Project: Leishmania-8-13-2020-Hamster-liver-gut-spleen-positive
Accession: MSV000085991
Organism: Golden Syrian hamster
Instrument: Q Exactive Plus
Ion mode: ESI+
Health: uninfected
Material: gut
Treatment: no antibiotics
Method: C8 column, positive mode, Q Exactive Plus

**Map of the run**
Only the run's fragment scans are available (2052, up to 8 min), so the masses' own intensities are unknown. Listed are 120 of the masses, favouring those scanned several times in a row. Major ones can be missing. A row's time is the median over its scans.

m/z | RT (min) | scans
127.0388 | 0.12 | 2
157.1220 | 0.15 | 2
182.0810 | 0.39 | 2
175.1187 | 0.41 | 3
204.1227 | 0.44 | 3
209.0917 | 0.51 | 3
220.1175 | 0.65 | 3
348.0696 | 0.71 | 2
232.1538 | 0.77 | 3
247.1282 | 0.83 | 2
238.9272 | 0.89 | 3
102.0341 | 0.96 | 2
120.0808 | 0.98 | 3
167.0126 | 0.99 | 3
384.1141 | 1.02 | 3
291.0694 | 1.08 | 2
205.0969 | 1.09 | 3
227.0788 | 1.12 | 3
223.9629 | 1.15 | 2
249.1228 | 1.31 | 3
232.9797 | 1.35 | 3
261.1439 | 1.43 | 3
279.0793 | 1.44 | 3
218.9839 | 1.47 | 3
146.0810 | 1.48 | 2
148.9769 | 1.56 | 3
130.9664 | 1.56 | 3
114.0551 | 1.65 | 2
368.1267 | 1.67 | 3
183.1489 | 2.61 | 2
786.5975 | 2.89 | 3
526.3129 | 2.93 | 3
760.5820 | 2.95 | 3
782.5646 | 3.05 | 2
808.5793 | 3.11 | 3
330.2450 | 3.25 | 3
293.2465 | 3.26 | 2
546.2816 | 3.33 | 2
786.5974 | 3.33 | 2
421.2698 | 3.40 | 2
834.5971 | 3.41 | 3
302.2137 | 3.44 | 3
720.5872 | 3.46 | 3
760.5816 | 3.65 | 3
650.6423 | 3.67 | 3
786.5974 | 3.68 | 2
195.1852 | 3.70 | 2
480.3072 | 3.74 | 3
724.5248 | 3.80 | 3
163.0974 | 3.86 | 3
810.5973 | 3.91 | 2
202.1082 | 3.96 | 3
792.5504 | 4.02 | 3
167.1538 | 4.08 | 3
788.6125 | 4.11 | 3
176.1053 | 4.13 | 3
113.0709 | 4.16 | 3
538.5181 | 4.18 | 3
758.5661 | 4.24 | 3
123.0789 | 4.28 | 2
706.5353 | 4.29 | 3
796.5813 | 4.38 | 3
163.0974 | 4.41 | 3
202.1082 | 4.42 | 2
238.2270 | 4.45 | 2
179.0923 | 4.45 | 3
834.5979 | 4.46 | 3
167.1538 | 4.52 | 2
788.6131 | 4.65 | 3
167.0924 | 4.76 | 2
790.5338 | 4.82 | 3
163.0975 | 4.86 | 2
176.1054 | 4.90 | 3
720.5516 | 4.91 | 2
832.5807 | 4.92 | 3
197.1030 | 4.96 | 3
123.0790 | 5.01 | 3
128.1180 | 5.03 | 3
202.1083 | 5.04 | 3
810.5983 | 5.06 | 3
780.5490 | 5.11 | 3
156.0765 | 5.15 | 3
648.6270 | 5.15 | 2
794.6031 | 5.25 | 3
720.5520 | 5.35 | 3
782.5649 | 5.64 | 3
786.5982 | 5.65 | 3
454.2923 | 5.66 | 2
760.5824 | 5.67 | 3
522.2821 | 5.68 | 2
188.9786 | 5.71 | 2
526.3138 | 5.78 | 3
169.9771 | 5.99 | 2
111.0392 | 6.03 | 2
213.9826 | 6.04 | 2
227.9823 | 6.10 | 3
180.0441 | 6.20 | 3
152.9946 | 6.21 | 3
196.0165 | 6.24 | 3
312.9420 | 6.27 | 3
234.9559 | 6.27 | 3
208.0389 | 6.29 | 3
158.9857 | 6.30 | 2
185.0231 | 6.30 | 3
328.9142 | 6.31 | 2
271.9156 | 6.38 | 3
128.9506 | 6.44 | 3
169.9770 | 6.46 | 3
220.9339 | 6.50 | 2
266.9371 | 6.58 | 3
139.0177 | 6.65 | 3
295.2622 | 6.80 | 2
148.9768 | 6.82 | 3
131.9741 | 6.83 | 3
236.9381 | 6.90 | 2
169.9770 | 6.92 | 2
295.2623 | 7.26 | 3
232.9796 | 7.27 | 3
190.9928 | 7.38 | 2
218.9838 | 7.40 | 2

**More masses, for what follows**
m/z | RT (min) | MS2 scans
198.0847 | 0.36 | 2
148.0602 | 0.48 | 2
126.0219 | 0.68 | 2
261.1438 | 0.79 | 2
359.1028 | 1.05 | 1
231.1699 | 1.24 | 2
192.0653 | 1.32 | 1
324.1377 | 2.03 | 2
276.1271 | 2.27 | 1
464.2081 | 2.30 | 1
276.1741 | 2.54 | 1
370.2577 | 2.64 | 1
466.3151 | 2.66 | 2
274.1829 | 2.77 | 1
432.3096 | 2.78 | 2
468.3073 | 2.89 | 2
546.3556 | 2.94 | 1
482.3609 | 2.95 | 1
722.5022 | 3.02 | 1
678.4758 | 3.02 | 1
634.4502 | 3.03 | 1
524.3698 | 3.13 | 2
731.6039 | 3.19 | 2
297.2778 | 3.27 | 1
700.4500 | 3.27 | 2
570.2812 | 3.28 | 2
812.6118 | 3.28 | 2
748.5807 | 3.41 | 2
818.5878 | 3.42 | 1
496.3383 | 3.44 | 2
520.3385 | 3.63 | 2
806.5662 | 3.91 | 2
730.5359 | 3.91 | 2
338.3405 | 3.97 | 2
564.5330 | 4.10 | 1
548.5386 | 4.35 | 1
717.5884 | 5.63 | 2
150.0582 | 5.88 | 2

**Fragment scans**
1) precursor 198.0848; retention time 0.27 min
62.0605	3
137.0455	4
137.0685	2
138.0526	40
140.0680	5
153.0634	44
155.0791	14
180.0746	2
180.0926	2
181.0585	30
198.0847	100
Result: Level 2: Citrulline | C6H13N3O3 | [M+Na]+ | N=C(O)NCCCC(N)C(=O)O A positional isomer or stereoisomer could give the same spectrum. (Organic acids and derivatives / Carboxylic acids and derivatives).
Annotated peaks:
- 198.0847: C6H13N3NaO3+ (precursor)
- 181.0585: C6H10N2NaO3+
- 155.0791: C5H12N2NaO2+
- 153.0634: C5H10N2NaO2+
- 138.0526: C5H9NNaO2+
- 137.0685: C5H10N2NaO+

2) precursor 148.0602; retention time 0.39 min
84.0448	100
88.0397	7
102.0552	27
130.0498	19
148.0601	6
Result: Level 2: glutamic acid | C5H9NO4 | [M+H]+ | NC(CCC(=O)O)C(=O)O.
Annotated peaks:
- 148.0601: C5H10NO4+ (precursor)
- 130.0498: C5H8NO3+
- 102.0552: C4H8NO2+
- 84.0448: C4H6NO+

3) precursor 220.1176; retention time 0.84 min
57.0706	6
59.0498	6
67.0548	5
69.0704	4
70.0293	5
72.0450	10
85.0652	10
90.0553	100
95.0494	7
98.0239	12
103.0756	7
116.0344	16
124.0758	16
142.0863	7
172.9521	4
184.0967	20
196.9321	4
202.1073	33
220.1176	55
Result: [M+H]+, C9H17NO5, CC(C)(CO)C(O)C(=O)NCCC(=O)O, pantothenic acid [level 2] No standard was run, so an isomer is possible.
Annotated peaks:
- 220.1176: C9H18NO5+ (precursor)
- 202.1073: C9H16NO4+
- 184.0967: C9H14NO3+
- 142.0863: C7H12NO2+
- 124.0758: C7H10NO+
- 116.0344: C4H6NO3+
- 103.0756: C5H11O2+
- 98.0239: C4H4NO2+
- 95.0494: C6H7O+
- 90.0553: C3H8NO2+
- 85.0652: C5H9O+
- 72.0450: C3H6NO+
- 70.0293: C3H4NO+
- 69.0704: C5H9+
- 67.0548: C5H7+
- 59.0498: C3H7O+
- 57.0706: C4H9+

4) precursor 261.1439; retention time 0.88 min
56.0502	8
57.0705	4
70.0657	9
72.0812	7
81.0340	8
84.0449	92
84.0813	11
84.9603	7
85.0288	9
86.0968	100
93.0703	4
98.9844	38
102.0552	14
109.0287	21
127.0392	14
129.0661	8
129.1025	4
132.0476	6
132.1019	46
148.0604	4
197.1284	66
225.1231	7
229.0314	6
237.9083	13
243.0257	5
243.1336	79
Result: Tentatively Glu-Leu, CC(C)CC(NC(=O)C(N)CCC(=O)O)C(=O)O or a related isomer (C11H20N2O5, [M+H]+). Likely class: Carboxylic acids and derivatives.
Ranked candidates for C11H20N2O5 [M+H]+:
- Glu-Leu, CC(C)CC(NC(=O)C(N)CCC(=O)O)C(=O)O 41%
- not listed 59%
Annotated peaks:
- 243.1336: C11H19N2O4+
- 225.1231: C11H17N2O3+
- 197.1284: C10H17N2O2+
- 148.0604: C5H10NO4+
- 132.1019: C6H14NO2+
- 129.1025: C6H13N2O+
- 129.0661: C5H9N2O2+
- 127.0392: C6H7O3+
- 109.0287: C6H5O2+
- 102.0552: C4H8NO2+
- 93.0703: C7H9+
- 86.0968: C5H12N+
- 85.0288: C4H5O2+
- 84.0813: C5H10N+
- 84.0449: C4H6NO+
- 81.0340: C5H5O+
- 72.0812: C4H10N+
- 70.0657: C4H8N+
- 57.0705: C4H9+
- 56.0502: C3H6N+

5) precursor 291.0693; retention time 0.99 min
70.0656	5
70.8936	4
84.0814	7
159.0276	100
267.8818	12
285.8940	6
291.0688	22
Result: [M+Na]+ of C10H12N4O5, probably Inosine, O=c1nc[nH]c2c1ncn2C1OC(CO)C(O)C1O. Likely class: Purine nucleosides.
Ranked candidates for C10H12N4O5 [M+Na]+:
- Inosine, O=c1nc[nH]c2c1ncn2C1OC(CO)C(O)C1O 74%
- Allopurinol riboside, OCC1OC(n2ncc3c(O)ncnc32)C(O)C1O 4%
- not listed 22%
Annotated peaks:
- 291.0688: C10H12N4NaO5+ (precursor)
- 159.0276: C5H4N4NaO+
- 84.0814: C5H10N+
- 70.0656: C4H8N+

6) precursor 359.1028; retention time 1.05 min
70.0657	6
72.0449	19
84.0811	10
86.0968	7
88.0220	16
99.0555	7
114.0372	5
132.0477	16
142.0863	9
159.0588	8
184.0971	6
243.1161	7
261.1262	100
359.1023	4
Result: [M+H]+ of C11H23N2O7PS, probably Phosphopantetheine, CC(C)(COP(=O)(O)O)C(O)C(=O)NCCC(=O)NCCS. Likely class: Organic phosphoric acids and derivatives.
Ranked candidates for C11H23N2O7PS [M+H]+:
- Phosphopantetheine, CC(C)(COP(=O)(O)O)C(O)C(=O)NCCC(=O)NCCS 79%
- not listed 21%
Annotated peaks:
- 359.1023: C11H24N2O7PS+ (precursor)
- 261.1262: C11H21N2O3S+
- 184.0971: C9H14NO3+
- 159.0588: C6H11N2OS+
- 142.0863: C7H12NO2+
- 132.0477: C5H10NOS+
- 114.0372: C5H8NS+
- 99.0555: C4H7N2O+
- 88.0220: C3H6NS+
- 86.0968: C5H12N+
- 84.0811: C5H10N+
- 72.0449: C3H6NO+
- 70.0657: C4H8N+

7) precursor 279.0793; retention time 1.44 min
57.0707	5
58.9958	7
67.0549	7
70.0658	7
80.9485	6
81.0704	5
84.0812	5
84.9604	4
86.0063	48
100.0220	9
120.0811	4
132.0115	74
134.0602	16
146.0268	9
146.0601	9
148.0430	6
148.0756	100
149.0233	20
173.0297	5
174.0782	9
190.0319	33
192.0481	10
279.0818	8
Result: [M+H]+ of C13H14N2O3S, probably O=C(O)C1CSC(Cc2c[nH]c3ccc(O)cc23)N1. Likely class: Carboxylic acids and derivatives.
Ranked candidates for C13H14N2O3S [M+H]+:
- O=C(O)C1CSC(Cc2c[nH]c3ccc(O)cc23)N1 71%
- not listed 29%
Annotated peaks:
- 279.0818: C13H15N2O3S+ (precursor)
- 192.0481: C10H10NOS+
- 190.0319: C10H8NOS+
- 149.0233: C8H5O3+
- 148.0756: C9H10NO+
- 148.0430: C5H10NO2S+
- 146.0601: C9H8NO+
- 146.0268: C5H8NO2S+
- 134.0602: C8H8NO+
- 132.0115: C4H6NO2S+
- 120.0811: C8H10N+
- 100.0220: C4H6NS+
- 86.0063: C3H4NS+
- 84.0812: C5H10N+
- 81.0704: C6H9+
- 70.0658: C4H8N+
- 67.0549: C5H7+
- 58.9958: C2H3S+
- 57.0707: C4H9+

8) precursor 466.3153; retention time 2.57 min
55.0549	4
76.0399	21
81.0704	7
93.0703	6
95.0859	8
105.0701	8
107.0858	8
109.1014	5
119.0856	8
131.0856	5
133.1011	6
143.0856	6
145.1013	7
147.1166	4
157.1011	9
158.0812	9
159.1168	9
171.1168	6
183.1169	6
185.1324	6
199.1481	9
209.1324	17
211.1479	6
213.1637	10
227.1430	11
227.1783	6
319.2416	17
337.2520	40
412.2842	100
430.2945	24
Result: Level 2: glycocholic acid | C26H43NO6 | [M+H]+ | CC(CCC(=O)NCC(=O)O)C1CCC2C3C(O)CC4CC(O)CCC4(C)C3CC(O)C12C.
Annotated peaks:
- 430.2945: C26H40NO4+
- 412.2842: C26H38NO3+
- 337.2520: C24H33O+
- 319.2416: C24H31+
- 227.1430: C16H19O+
- 213.1637: C16H21+
- 211.1479: C16H19+
- 209.1324: C16H17+
- 199.1481: C15H19+
- 185.1324: C14H17+
- 183.1169: C14H15+
- 171.1168: C13H15+
- 159.1168: C12H15+
- 158.0812: C7H12NO3+
- 157.1011: C12H13+
- 147.1166: C11H15+
- 145.1013: C11H13+
- 143.0856: C11H11+
- 133.1011: C10H13+
- 131.0856: C10H11+
- 119.0856: C9H11+
- 109.1014: C8H13+
- 107.0858: C8H11+
- 105.0701: C8H9+
- 95.0859: C7H11+
- 93.0703: C7H9+
- 81.0704: C6H9+
- 76.0399: C2H6NO2+

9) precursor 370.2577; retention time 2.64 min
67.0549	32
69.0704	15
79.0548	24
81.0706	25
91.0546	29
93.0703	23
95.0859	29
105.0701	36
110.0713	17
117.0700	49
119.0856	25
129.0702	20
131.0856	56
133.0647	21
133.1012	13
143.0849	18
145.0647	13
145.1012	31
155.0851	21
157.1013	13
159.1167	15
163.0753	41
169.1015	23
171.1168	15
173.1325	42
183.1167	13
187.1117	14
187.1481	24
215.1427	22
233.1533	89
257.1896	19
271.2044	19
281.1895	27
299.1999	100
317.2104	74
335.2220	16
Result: [M+NH4]+ of C20H32O5: Prostaglandin E2, CCCCCC(O)C=CC1C(O)CC(=O)C1CC=CCCCC(=O)O, or an isomer much like it. Likely class: Fatty Acyls.
Ranked candidates for C20H32O5 [M+NH4]+:
- Prostaglandin E2, CCCCCC(O)C=CC1C(O)CC(=O)C1CC=CCCCC(=O)O 34%
- PGI2, CCCCCC(O)C=CC1C(O)CC2OC(=CCCCC(=O)O)CC21 6%
- CCCCCC=CCC(O)C=CC1C(=O)CC(O)C1CCCC(=O)O 6%
- CCCCC(O)CC=CC1C(O)CC(=O)C1CC=CCCCC(=O)O 4%
- CCCCCC(O)C=CC1C(O)CC2OCC(=CCCCC(=O)O)C21 3%
- not listed 47%
Annotated peaks:
- 335.2220: C20H31O4+
- 317.2104: C20H29O3+
- 299.1999: C20H27O2+
- 281.1895: C20H25O+
- 257.1896: C18H25O+
- 187.1481: C14H19+
- 187.1117: C13H15O+
- 183.1167: C14H15+
- 173.1325: C13H17+
- 171.1168: C13H15+
- 169.1015: C13H13+
- 163.0753: C10H11O2+
- 159.1167: C12H15+
- 157.1013: C12H13+
- 155.0851: C12H11+
- 145.1012: C11H13+
- 145.0647: C10H9O+
- 143.0849: C11H11+
- 133.1012: C10H13+
- 133.0647: C9H9O+
- 131.0856: C10H11+
- 129.0702: C10H9+
- 119.0856: C9H11+
- 117.0700: C9H9+
- 105.0701: C8H9+
- 95.0859: C7H11+
- 93.0703: C7H9+
- 91.0546: C7H7+
- 81.0706: C6H9+
- 79.0548: C6H7+
- 69.0704: C5H9+
- 67.0549: C5H7+

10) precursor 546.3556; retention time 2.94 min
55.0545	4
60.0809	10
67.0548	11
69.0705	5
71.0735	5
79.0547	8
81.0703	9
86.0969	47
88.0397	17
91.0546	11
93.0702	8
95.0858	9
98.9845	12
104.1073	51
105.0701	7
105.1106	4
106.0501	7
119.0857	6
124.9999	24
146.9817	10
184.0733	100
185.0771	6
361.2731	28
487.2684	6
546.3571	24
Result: Tentatively the lipid LPC 20:3 (C28H52NO7P, [M+H]+).
Annotated peaks:
- 546.3571: C28H53NO7P+ (precursor)
- 361.2731: C23H37O3+
- 184.0733: C5H15NO4P+
- 124.9999: C2H6O4P+
- 119.0857: C9H11+
- 106.0501: C3H8NO3+
- 105.0701: C8H9+
- 104.1073: C5H14NO+
- 98.9845: H4O4P+
- 95.0858: C7H11+
- 93.0702: C7H9+
- 91.0546: C7H7+
- 88.0397: C3H6NO2+
- 86.0969: C5H12N+
- 81.0703: C6H9+
- 79.0547: C6H7+
- 69.0705: C5H9+
- 67.0548: C5H7+
- 60.0809: C3H10N+
- 55.0545: C4H7+

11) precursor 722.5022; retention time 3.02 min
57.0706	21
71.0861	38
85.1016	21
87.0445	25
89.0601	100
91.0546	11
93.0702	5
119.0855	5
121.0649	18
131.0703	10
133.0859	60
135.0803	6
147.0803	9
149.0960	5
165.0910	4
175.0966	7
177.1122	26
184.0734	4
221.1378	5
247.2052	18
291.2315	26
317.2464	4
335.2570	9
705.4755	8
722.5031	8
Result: Tentatively CCCCCCCCCc1ccc(OCCOCCOCCOCCOCCOCCOCCOCCOCCOCCOCCO)cc1 or a related isomer (C37H68O12, [M+NH4]+). Likely class: Phenol ethers.
Ranked candidates for C37H68O12 [M+NH4]+:
- CCCCCCCCCc1ccc(OCCOCCOCCOCCOCCOCCOCCOCCOCCOCCOCCO)cc1 37%
- CCCCCCC(C)(C)c1ccc(OCCOCCOCCOCCOCCOCCOCCOCCOCCOCCOCCO)cc1 11%
- CCC(C)CCC(CC)c1ccc(OCCOCCOCCOCCOCCOCCOCCOCCOCCOCCOCCO)cc1 6%
- not listed 46%
Annotated peaks:
- 722.5031: C37H72NO12+ (precursor)
- 291.2315: C19H31O2+
- 247.2052: C17H27O+
- 221.1378: C10H21O5+
- 177.1122: C8H17O4+
- 175.0966: C8H15O4+
- 165.0910: C10H13O2+
- 149.0960: C10H13O+
- 147.0803: C10H11O+
- 135.0803: C9H11O+
- 133.0859: C6H13O3+
- 131.0703: C6H11O3+
- 121.0649: C8H9O+
- 119.0855: C9H11+
- 93.0702: C7H9+
- 91.0546: C7H7+
- 89.0601: C4H9O2+
- 87.0445: C4H7O2+
- 85.1016: C6H13+
- 71.0861: C5H11+
- 57.0706: C4H9+

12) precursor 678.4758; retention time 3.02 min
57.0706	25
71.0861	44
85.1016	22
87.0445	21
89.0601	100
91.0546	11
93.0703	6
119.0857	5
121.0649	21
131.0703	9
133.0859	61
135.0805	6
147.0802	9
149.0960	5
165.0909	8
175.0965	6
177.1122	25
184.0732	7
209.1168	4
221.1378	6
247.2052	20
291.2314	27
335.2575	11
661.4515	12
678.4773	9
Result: Tentatively CCCCCCCCCc1ccc(OCCOCCOCCOCCOCCOCCOCCOCCOCCOCCO)cc1 or a related isomer (C35H64O11, [M+NH4]+).
Ranked candidates for C35H64O11 [M+NH4]+:
- CCCCCCCCCc1ccc(OCCOCCOCCOCCOCCOCCOCCOCCOCCOCCO)cc1 17%
- CCCCCCC(C)(C)c1ccc(OCCOCCOCCOCCOCCOCCOCCOCCOCCOCCO)cc1 14%
- CC(C)CC(C)CC(C)c1ccc(OCCOCCOCCOCCOCCOCCOCCOCCOCCOCCO)cc1 6%
- not listed 63%
Annotated peaks:
- 678.4773: C35H68NO11+ (precursor)
- 661.4515: C35H65O11+
- 335.2575: C21H35O3+
- 291.2314: C19H31O2+
- 247.2052: C17H27O+
- 221.1378: C10H21O5+
- 209.1168: C12H17O3+
- 177.1122: C8H17O4+
- 175.0965: C8H15O4+
- 165.0909: C10H13O2+
- 149.0960: C10H13O+
- 147.0802: C10H11O+
- 135.0805: C9H11O+
- 133.0859: C6H13O3+
- 131.0703: C6H11O3+
- 121.0649: C8H9O+
- 119.0857: C9H11+
- 93.0703: C7H9+
- 91.0546: C7H7+
- 89.0601: C4H9O2+
- 87.0445: C4H7O2+
- 85.1016: C6H13+
- 71.0861: C5H11+
- 57.0706: C4H9+

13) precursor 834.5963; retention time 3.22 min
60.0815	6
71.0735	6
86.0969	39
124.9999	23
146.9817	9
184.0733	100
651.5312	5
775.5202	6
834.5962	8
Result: [M+H]+ of PC 40:6, C48H84NO8P.
Annotated peaks:
- 834.5962: C48H85NO8P+ (precursor)
- 184.0733: C5H15NO4P+
- 124.9999: C2H6O4P+
- 86.0969: C5H12N+
- 60.0815: C3H10N+

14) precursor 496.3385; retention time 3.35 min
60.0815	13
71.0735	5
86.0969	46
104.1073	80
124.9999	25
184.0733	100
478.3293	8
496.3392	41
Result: Fragments are those of a lysophosphatidylcholine. Mass fits LPC 16:0, C24H50NO7P, as [M+H]+. The spectrum gives chain length, not branching or attachment site.
Annotated peaks:
- 496.3392: C24H51NO7P+ (precursor)
- 478.3293: C24H49NO6P+
- 184.0733: C5H15NO4P+
- 124.9999: C2H6O4P+
- 104.1073: C5H14NO+
- 86.0969: C5H12N+
- 60.0815: C3H10N+

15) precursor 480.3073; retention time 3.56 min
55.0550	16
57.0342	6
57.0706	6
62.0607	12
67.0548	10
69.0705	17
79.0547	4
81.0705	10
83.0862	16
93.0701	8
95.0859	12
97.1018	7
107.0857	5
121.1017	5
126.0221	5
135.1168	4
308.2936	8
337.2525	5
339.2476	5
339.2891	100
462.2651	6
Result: Fragments are those of a lysophosphatidylethanolamine. Mass fits LPE 18:1, C23H46NO7P, as [M+H]+. The chain is known only by its carbons and double bonds.
Annotated peaks:
- 339.2891: C21H39O3+
- 337.2525: C17H38O4P+
- 135.1168: C10H15+
- 121.1017: C9H13+
- 107.0857: C8H11+
- 97.1018: C7H13+
- 95.0859: C7H11+
- 93.0701: C7H9+
- 83.0862: C6H11+
- 81.0705: C6H9+
- 79.0547: C6H7+
- 69.0705: C5H9+
- 67.0548: C5H7+
- 62.0607: C2H8NO+
- 57.0706: C4H9+
- 57.0342: C3H5O+
- 55.0550: C4H7+

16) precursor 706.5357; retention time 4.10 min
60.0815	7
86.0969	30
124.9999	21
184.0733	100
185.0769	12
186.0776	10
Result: [M+H]+ of PC 30:0, C38H76NO8P (rule-based lipid annotation).
Annotated peaks:
- 184.0733: C5H15NO4P+
- 124.9999: C2H6O4P+
- 86.0969: C5H12N+
- 60.0815: C3H10N+

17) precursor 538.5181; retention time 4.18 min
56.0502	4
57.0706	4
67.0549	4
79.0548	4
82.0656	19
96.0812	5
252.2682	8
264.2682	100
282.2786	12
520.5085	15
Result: Level 3: Cer 18:1;O2/16:0 | C34H67NO3 | [M+H]+. Double-bond positions are not determined.
Annotated peaks:
- 520.5085: C34H66NO2+
- 282.2786: C18H36NO+
- 264.2682: C18H34N+
- 252.2682: C17H34N+
- 96.0812: C6H10N+
- 82.0656: C5H8N+
- 79.0548: C6H7+
- 67.0549: C5H7+
- 57.0706: C4H9+
- 56.0502: C3H6N+

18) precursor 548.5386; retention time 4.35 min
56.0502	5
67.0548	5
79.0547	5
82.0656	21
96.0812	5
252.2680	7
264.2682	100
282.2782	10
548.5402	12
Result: Fragments are those of a ceramide. Mass fits Cer 18:1;O2/18:0, C36H71NO3, as [M+H-H2O]+. Double-bond positions are not determined.
Annotated peaks:
- 548.5402: C36H70NO2+ (precursor)
- 264.2682: C18H34N+
- 252.2680: C17H34N+
- 96.0812: C6H10N+
- 82.0656: C5H8N+
- 79.0547: C6H7+
- 67.0548: C5H7+
- 56.0502: C3H6N+

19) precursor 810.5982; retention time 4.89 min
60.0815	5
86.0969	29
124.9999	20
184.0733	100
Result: PC 38:4, C46H84NO8P, [M+H]+; phosphatidylcholine by its class-specific fragments. Only the total of carbons and double bonds is known.
Annotated peaks:
- 184.0733: C5H15NO4P+
- 124.9999: C2H6O4P+
- 86.0969: C5H12N+
- 60.0815: C3H10N+

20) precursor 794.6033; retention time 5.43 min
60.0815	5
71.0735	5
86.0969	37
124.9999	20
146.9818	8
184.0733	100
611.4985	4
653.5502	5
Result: [M+H]+ of PC O-38:5, C46H84NO7P.
Annotated peaks:
- 184.0733: C5H15NO4P+
- 124.9999: C2H6O4P+
- 86.0969: C5H12N+
- 60.0815: C3H10N+

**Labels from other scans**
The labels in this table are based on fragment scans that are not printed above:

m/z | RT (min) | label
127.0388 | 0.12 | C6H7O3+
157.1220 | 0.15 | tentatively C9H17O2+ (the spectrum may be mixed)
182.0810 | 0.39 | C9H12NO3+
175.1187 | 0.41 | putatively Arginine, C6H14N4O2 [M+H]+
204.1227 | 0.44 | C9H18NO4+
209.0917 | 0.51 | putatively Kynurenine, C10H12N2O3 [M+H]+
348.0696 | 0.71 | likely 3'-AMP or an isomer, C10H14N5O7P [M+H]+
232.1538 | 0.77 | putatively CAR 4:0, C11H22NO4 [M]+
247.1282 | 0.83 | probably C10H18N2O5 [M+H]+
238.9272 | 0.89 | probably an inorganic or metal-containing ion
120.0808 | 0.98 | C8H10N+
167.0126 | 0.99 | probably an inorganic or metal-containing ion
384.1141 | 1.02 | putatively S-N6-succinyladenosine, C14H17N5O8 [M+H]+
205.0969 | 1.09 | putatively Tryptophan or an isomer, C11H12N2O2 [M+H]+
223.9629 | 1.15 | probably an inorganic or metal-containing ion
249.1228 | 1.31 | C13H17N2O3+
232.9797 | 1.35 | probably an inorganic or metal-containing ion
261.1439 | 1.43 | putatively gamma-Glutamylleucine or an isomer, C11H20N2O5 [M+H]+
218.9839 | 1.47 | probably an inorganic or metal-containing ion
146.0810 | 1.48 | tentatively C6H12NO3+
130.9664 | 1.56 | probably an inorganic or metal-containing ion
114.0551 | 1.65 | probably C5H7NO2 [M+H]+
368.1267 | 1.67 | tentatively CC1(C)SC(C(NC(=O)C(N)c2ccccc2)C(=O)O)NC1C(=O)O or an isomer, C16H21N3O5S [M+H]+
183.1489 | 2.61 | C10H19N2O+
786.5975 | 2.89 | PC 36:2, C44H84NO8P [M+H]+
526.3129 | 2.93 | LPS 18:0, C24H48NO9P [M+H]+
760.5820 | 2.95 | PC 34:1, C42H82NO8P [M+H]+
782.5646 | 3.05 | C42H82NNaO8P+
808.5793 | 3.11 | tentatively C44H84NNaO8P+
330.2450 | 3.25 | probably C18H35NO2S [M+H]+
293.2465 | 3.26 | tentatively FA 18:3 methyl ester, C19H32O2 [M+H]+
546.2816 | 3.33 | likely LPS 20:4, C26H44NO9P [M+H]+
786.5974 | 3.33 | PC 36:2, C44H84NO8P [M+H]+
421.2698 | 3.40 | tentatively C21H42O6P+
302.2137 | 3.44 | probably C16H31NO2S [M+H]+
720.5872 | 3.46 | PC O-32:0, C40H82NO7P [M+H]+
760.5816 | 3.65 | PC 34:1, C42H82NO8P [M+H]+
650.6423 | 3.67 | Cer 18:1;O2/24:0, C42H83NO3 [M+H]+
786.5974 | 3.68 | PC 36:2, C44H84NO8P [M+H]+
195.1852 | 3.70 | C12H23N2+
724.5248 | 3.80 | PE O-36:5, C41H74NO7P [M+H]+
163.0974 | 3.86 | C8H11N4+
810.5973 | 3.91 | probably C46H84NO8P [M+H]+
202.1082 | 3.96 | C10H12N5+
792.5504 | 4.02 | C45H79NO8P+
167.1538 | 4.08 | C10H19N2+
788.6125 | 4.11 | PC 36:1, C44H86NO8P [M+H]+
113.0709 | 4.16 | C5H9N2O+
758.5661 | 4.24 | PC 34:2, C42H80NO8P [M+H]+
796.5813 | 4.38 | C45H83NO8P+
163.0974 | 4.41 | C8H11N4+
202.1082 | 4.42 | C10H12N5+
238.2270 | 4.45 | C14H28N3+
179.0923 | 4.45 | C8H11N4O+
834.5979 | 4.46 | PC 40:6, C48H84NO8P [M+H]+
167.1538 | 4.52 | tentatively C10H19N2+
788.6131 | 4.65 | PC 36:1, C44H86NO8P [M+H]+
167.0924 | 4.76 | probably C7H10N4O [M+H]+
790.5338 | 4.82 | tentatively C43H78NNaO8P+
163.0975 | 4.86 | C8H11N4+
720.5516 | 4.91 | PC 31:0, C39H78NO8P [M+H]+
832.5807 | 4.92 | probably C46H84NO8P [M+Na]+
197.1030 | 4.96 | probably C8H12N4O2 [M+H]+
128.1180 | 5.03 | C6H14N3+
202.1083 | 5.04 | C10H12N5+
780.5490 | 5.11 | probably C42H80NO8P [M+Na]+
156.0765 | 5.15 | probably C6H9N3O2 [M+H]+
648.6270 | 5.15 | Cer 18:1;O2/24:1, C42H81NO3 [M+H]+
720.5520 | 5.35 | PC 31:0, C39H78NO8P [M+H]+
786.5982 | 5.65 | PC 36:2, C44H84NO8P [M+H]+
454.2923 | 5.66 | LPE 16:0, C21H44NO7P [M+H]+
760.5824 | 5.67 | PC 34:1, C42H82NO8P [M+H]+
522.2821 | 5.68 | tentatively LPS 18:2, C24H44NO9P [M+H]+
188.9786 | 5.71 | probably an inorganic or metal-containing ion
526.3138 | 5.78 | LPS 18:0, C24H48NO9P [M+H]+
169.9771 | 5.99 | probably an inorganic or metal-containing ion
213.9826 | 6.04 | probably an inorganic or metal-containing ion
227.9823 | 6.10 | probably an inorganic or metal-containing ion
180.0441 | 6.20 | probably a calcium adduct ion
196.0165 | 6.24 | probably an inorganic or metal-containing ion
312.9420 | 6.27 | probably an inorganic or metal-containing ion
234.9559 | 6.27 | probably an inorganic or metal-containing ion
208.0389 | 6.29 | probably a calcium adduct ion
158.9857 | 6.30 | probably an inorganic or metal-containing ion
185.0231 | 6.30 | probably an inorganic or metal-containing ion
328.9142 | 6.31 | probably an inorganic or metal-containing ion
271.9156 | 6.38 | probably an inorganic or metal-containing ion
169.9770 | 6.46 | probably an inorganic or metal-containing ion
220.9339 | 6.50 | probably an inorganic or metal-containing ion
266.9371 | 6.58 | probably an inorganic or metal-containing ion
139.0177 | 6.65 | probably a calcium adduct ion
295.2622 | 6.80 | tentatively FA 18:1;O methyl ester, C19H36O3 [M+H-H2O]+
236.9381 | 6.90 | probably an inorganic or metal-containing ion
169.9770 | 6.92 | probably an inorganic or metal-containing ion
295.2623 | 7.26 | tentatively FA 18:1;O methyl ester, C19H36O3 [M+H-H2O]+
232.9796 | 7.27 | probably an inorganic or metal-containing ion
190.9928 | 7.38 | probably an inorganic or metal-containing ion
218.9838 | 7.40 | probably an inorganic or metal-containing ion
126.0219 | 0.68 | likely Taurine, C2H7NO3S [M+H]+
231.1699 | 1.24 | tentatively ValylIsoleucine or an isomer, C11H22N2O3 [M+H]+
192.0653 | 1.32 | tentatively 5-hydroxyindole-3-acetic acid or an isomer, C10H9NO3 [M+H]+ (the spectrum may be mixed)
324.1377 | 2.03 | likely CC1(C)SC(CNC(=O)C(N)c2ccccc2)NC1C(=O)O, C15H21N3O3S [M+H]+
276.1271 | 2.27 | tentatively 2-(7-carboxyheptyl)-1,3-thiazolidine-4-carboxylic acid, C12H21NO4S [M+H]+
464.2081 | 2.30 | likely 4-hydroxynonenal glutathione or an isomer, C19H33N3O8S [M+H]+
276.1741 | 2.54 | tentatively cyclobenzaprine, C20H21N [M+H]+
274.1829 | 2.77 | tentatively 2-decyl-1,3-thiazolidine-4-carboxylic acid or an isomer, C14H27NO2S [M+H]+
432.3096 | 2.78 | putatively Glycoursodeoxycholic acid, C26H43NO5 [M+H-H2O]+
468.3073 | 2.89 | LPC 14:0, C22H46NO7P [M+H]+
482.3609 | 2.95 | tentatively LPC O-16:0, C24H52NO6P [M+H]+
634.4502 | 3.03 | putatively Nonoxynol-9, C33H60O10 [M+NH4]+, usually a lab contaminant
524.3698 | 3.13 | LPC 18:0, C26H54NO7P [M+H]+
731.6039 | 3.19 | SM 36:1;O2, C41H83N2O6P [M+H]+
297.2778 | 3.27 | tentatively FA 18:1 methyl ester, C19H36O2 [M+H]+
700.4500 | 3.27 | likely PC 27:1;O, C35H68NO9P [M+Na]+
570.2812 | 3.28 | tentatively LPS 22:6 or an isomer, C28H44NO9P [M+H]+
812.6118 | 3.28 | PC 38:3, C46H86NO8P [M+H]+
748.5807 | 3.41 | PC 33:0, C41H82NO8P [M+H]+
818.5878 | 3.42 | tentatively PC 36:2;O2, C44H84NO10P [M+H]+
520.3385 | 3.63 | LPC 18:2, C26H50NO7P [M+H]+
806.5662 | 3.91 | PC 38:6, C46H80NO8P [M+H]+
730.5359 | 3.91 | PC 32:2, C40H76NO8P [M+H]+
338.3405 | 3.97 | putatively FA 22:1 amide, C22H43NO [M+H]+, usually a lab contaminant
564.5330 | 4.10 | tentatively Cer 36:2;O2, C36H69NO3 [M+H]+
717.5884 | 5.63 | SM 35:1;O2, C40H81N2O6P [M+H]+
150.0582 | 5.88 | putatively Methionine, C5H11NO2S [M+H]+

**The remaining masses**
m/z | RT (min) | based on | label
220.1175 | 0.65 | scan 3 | putatively pantothenic acid, C9H17NO5 [M+H]+
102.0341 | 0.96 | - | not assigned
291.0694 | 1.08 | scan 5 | likely Inosine, C10H12N4O5 [M+Na]+
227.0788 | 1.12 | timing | probably [M+Na]+ of the molecule that gives 205.0969 (putatively Tryptophan or an isomer)
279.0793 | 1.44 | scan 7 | likely O=C(O)C1CSC(Cc2c[nH]c3ccc(O)cc23)N1, C13H14N2O3S [M+H]+
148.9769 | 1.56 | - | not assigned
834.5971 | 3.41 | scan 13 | PC 40:6, C48H84NO8P [M+H]+
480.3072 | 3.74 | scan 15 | LPE 18:1, C23H46NO7P [M+H]+
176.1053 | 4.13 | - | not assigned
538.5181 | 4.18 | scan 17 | Cer 18:1;O2/16:0, C34H67NO3 [M+H]+
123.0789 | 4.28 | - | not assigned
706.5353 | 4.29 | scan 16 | PC 30:0, C38H76NO8P [M+H]+
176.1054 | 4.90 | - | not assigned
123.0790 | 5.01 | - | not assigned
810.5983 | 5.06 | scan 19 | PC 38:4, C46H84NO8P [M+H]+
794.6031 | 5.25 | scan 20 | PC O-38:5, C46H84NO7P [M+H]+
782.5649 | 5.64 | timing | probably [M+Na]+ of the molecule that gives 760.5824 (PC 34:1)
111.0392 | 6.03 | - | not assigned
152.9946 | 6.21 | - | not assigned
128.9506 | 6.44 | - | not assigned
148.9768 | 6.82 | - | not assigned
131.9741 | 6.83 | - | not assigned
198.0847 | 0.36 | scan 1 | putatively Citrulline, C6H13N3O3 [M+Na]+
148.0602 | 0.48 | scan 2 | putatively glutamic acid, C5H9NO4 [M+H]+
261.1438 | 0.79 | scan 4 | tentatively Glu-Leu or an isomer, C11H20N2O5 [M+H]+
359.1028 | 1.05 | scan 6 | likely Phosphopantetheine, C11H23N2O7PS [M+H]+
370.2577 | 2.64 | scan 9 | Prostaglandin E2 or an isomer, C20H32O5 [M+NH4]+
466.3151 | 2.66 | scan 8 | putatively glycocholic acid, C26H43NO6 [M+H]+
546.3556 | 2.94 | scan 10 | tentatively LPC 20:3, C28H52NO7P [M+H]+
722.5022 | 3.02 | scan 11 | tentatively CCCCCCCCCc1ccc(OCCOCCOCCOCCOCCOCCOCCOCCOCCOCCOCCO)cc1 or an isomer, C37H68O12 [M+NH4]+, usually a lab contaminant
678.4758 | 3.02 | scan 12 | tentatively CCCCCCCCCc1ccc(OCCOCCOCCOCCOCCOCCOCCOCCOCCOCCO)cc1 or an isomer, C35H64O11 [M+NH4]+, usually a lab contaminant
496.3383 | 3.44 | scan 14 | LPC 16:0, C24H50NO7P [M+H]+
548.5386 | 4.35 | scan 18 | Cer 18:1;O2/18:0, C36H71NO3 [M+H-H2O]+

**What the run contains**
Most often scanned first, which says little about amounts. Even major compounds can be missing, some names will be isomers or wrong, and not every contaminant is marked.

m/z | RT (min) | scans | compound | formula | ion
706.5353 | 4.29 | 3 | PC 30:0 | C38H76NO8P | [M+H]+
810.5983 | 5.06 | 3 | PC 38:4 | C46H84NO8P | [M+H]+
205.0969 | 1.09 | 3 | putatively Tryptophan or an isomer | C11H12N2O2 | [M+H]+
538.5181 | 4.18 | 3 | Cer 18:1;O2/16:0 | C34H67NO3 | [M+H]+
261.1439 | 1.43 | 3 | putatively gamma-Glutamylleucine or an isomer | C11H20N2O5 | [M+H]+
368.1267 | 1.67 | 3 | tentatively CC1(C)SC(C(NC(=O)C(N)c2ccccc2)C(=O)O)NC1C(=O)O or an isomer | C16H21N3O5S | [M+H]+
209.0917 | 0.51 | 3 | putatively Kynurenine | C10H12N2O3 | [M+H]+
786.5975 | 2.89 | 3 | PC 36:2 | C44H84NO8P | [M+H]+
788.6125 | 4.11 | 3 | PC 36:1 | C44H86NO8P | [M+H]+
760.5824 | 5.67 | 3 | PC 34:1 | C42H82NO8P | [M+H]+
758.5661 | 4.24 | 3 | PC 34:2 | C42H80NO8P | [M+H]+
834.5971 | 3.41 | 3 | PC 40:6 | C48H84NO8P | [M+H]+
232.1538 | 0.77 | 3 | putatively CAR 4:0 | C11H22NO4 | [M]+
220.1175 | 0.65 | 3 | putatively pantothenic acid | C9H17NO5 | [M+H]+
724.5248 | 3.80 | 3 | PE O-36:5 | C41H74NO7P | [M+H]+
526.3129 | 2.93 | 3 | LPS 18:0 | C24H48NO9P | [M+H]+
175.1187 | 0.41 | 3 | putatively Arginine | C6H14N4O2 | [M+H]+
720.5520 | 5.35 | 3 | PC 31:0 | C39H78NO8P | [M+H]+
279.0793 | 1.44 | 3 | likely O=C(O)C1CSC(Cc2c[nH]c3ccc(O)cc23)N1 | C13H14N2O3S | [M+H]+
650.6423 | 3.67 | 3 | Cer 18:1;O2/24:0 | C42H83NO3 | [M+H]+
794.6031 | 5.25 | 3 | PC O-38:5 | C46H84NO7P | [M+H]+
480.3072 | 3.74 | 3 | LPE 18:1 | C23H46NO7P | [M+H]+
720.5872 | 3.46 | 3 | PC O-32:0 | C40H82NO7P | [M+H]+
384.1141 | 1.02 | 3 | putatively S-N6-succinyladenosine | C14H17N5O8 | [M+H]+
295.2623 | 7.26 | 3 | tentatively FA 18:1;O methyl ester | C19H36O3 | [M+H-H2O]+
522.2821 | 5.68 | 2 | tentatively LPS 18:2 | C24H44NO9P | [M+H]+
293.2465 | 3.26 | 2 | tentatively FA 18:3 methyl ester | C19H32O2 | [M+H]+
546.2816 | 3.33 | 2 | likely LPS 20:4 | C26H44NO9P | [M+H]+
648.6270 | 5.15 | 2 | Cer 18:1;O2/24:1 | C42H81NO3 | [M+H]+
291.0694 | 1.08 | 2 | likely Inosine | C10H12N4O5 | [M+Na]+
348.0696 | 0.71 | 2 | likely 3'-AMP or an isomer | C10H14N5O7P | [M+H]+
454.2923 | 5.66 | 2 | LPE 16:0 | C21H44NO7P | [M+H]+
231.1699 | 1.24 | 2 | tentatively ValylIsoleucine or an isomer | C11H22N2O3 | [M+H]+
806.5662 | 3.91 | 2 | PC 38:6 | C46H80NO8P | [M+H]+
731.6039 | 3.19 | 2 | SM 36:1;O2 | C41H83N2O6P | [M+H]+
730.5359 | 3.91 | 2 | PC 32:2 | C40H76NO8P | [M+H]+
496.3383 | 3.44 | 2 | LPC 16:0 | C24H50NO7P | [M+H]+
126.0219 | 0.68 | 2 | likely Taurine | C2H7NO3S | [M+H]+
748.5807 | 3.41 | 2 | PC 33:0 | C41H82NO8P | [M+H]+
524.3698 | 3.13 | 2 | LPC 18:0 | C26H54NO7P | [M+H]+
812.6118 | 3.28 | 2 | PC 38:3 | C46H86NO8P | [M+H]+
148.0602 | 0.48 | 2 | putatively glutamic acid | C5H9NO4 | [M+H]+
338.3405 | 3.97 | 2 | putatively FA 22:1 amide, usually a lab contaminant | C22H43NO | [M+H]+
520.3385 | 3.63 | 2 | LPC 18:2 | C26H50NO7P | [M+H]+
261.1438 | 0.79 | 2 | tentatively Glu-Leu or an isomer | C11H20N2O5 | [M+H]+
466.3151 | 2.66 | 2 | putatively glycocholic acid | C26H43NO6 | [M+H]+
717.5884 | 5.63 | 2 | SM 35:1;O2 | C40H81N2O6P | [M+H]+
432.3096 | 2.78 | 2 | putatively Glycoursodeoxycholic acid | C26H43NO5 | [M+H-H2O]+
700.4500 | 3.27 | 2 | likely PC 27:1;O | C35H68NO9P | [M+Na]+
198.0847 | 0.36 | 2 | putatively Citrulline | C6H13N3O3 | [M+Na]+
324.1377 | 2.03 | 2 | likely CC1(C)SC(CNC(=O)C(N)c2ccccc2)NC1C(=O)O | C15H21N3O3S | [M+H]+
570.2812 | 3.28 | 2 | tentatively LPS 22:6 or an isomer | C28H44NO9P | [M+H]+
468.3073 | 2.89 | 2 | LPC 14:0 | C22H46NO7P | [M+H]+
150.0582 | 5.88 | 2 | putatively Methionine | C5H11NO2S | [M+H]+
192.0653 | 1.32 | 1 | tentatively 5-hydroxyindole-3-acetic acid or an isomer (the spectrum may be mixed) | C10H9NO3 | [M+H]+
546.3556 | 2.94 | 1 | tentatively LPC 20:3 | C28H52NO7P | [M+H]+
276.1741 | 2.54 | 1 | tentatively cyclobenzaprine | C20H21N | [M+H]+
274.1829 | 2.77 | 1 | tentatively 2-decyl-1,3-thiazolidine-4-carboxylic acid or an isomer | C14H27NO2S | [M+H]+
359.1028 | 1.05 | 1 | likely Phosphopantetheine | C11H23N2O7PS | [M+H]+
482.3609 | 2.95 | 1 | tentatively LPC O-16:0 | C24H52NO6P | [M+H]+
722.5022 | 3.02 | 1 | tentatively CCCCCCCCCc1ccc(OCCOCCOCCOCCOCCOCCOCCOCCOCCOCCOCCO)cc1 or an isomer, usually a lab contaminant | C37H68O12 | [M+NH4]+
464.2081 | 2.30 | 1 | likely 4-hydroxynonenal glutathione or an isomer | C19H33N3O8S | [M+H]+
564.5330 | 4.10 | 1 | tentatively Cer 36:2;O2 | C36H69NO3 | [M+H]+
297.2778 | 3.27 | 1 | tentatively FA 18:1 methyl ester | C19H36O2 | [M+H]+
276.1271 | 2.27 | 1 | tentatively 2-(7-carboxyheptyl)-1,3-thiazolidine-4-carboxylic acid | C12H21NO4S | [M+H]+
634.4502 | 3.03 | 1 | putatively Nonoxynol-9, usually a lab contaminant | C33H60O10 | [M+NH4]+
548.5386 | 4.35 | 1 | Cer 18:1;O2/18:0 | C36H71NO3 | [M+H-H2O]+
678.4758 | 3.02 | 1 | tentatively CCCCCCCCCc1ccc(OCCOCCOCCOCCOCCOCCOCCOCCOCCOCCO)cc1 or an isomer, usually a lab contaminant | C35H64O11 | [M+NH4]+
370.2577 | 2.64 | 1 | Prostaglandin E2 or an isomer | C20H32O5 | [M+NH4]+
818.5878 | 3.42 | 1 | tentatively PC 36:2;O2 | C44H84NO10P | [M+H]+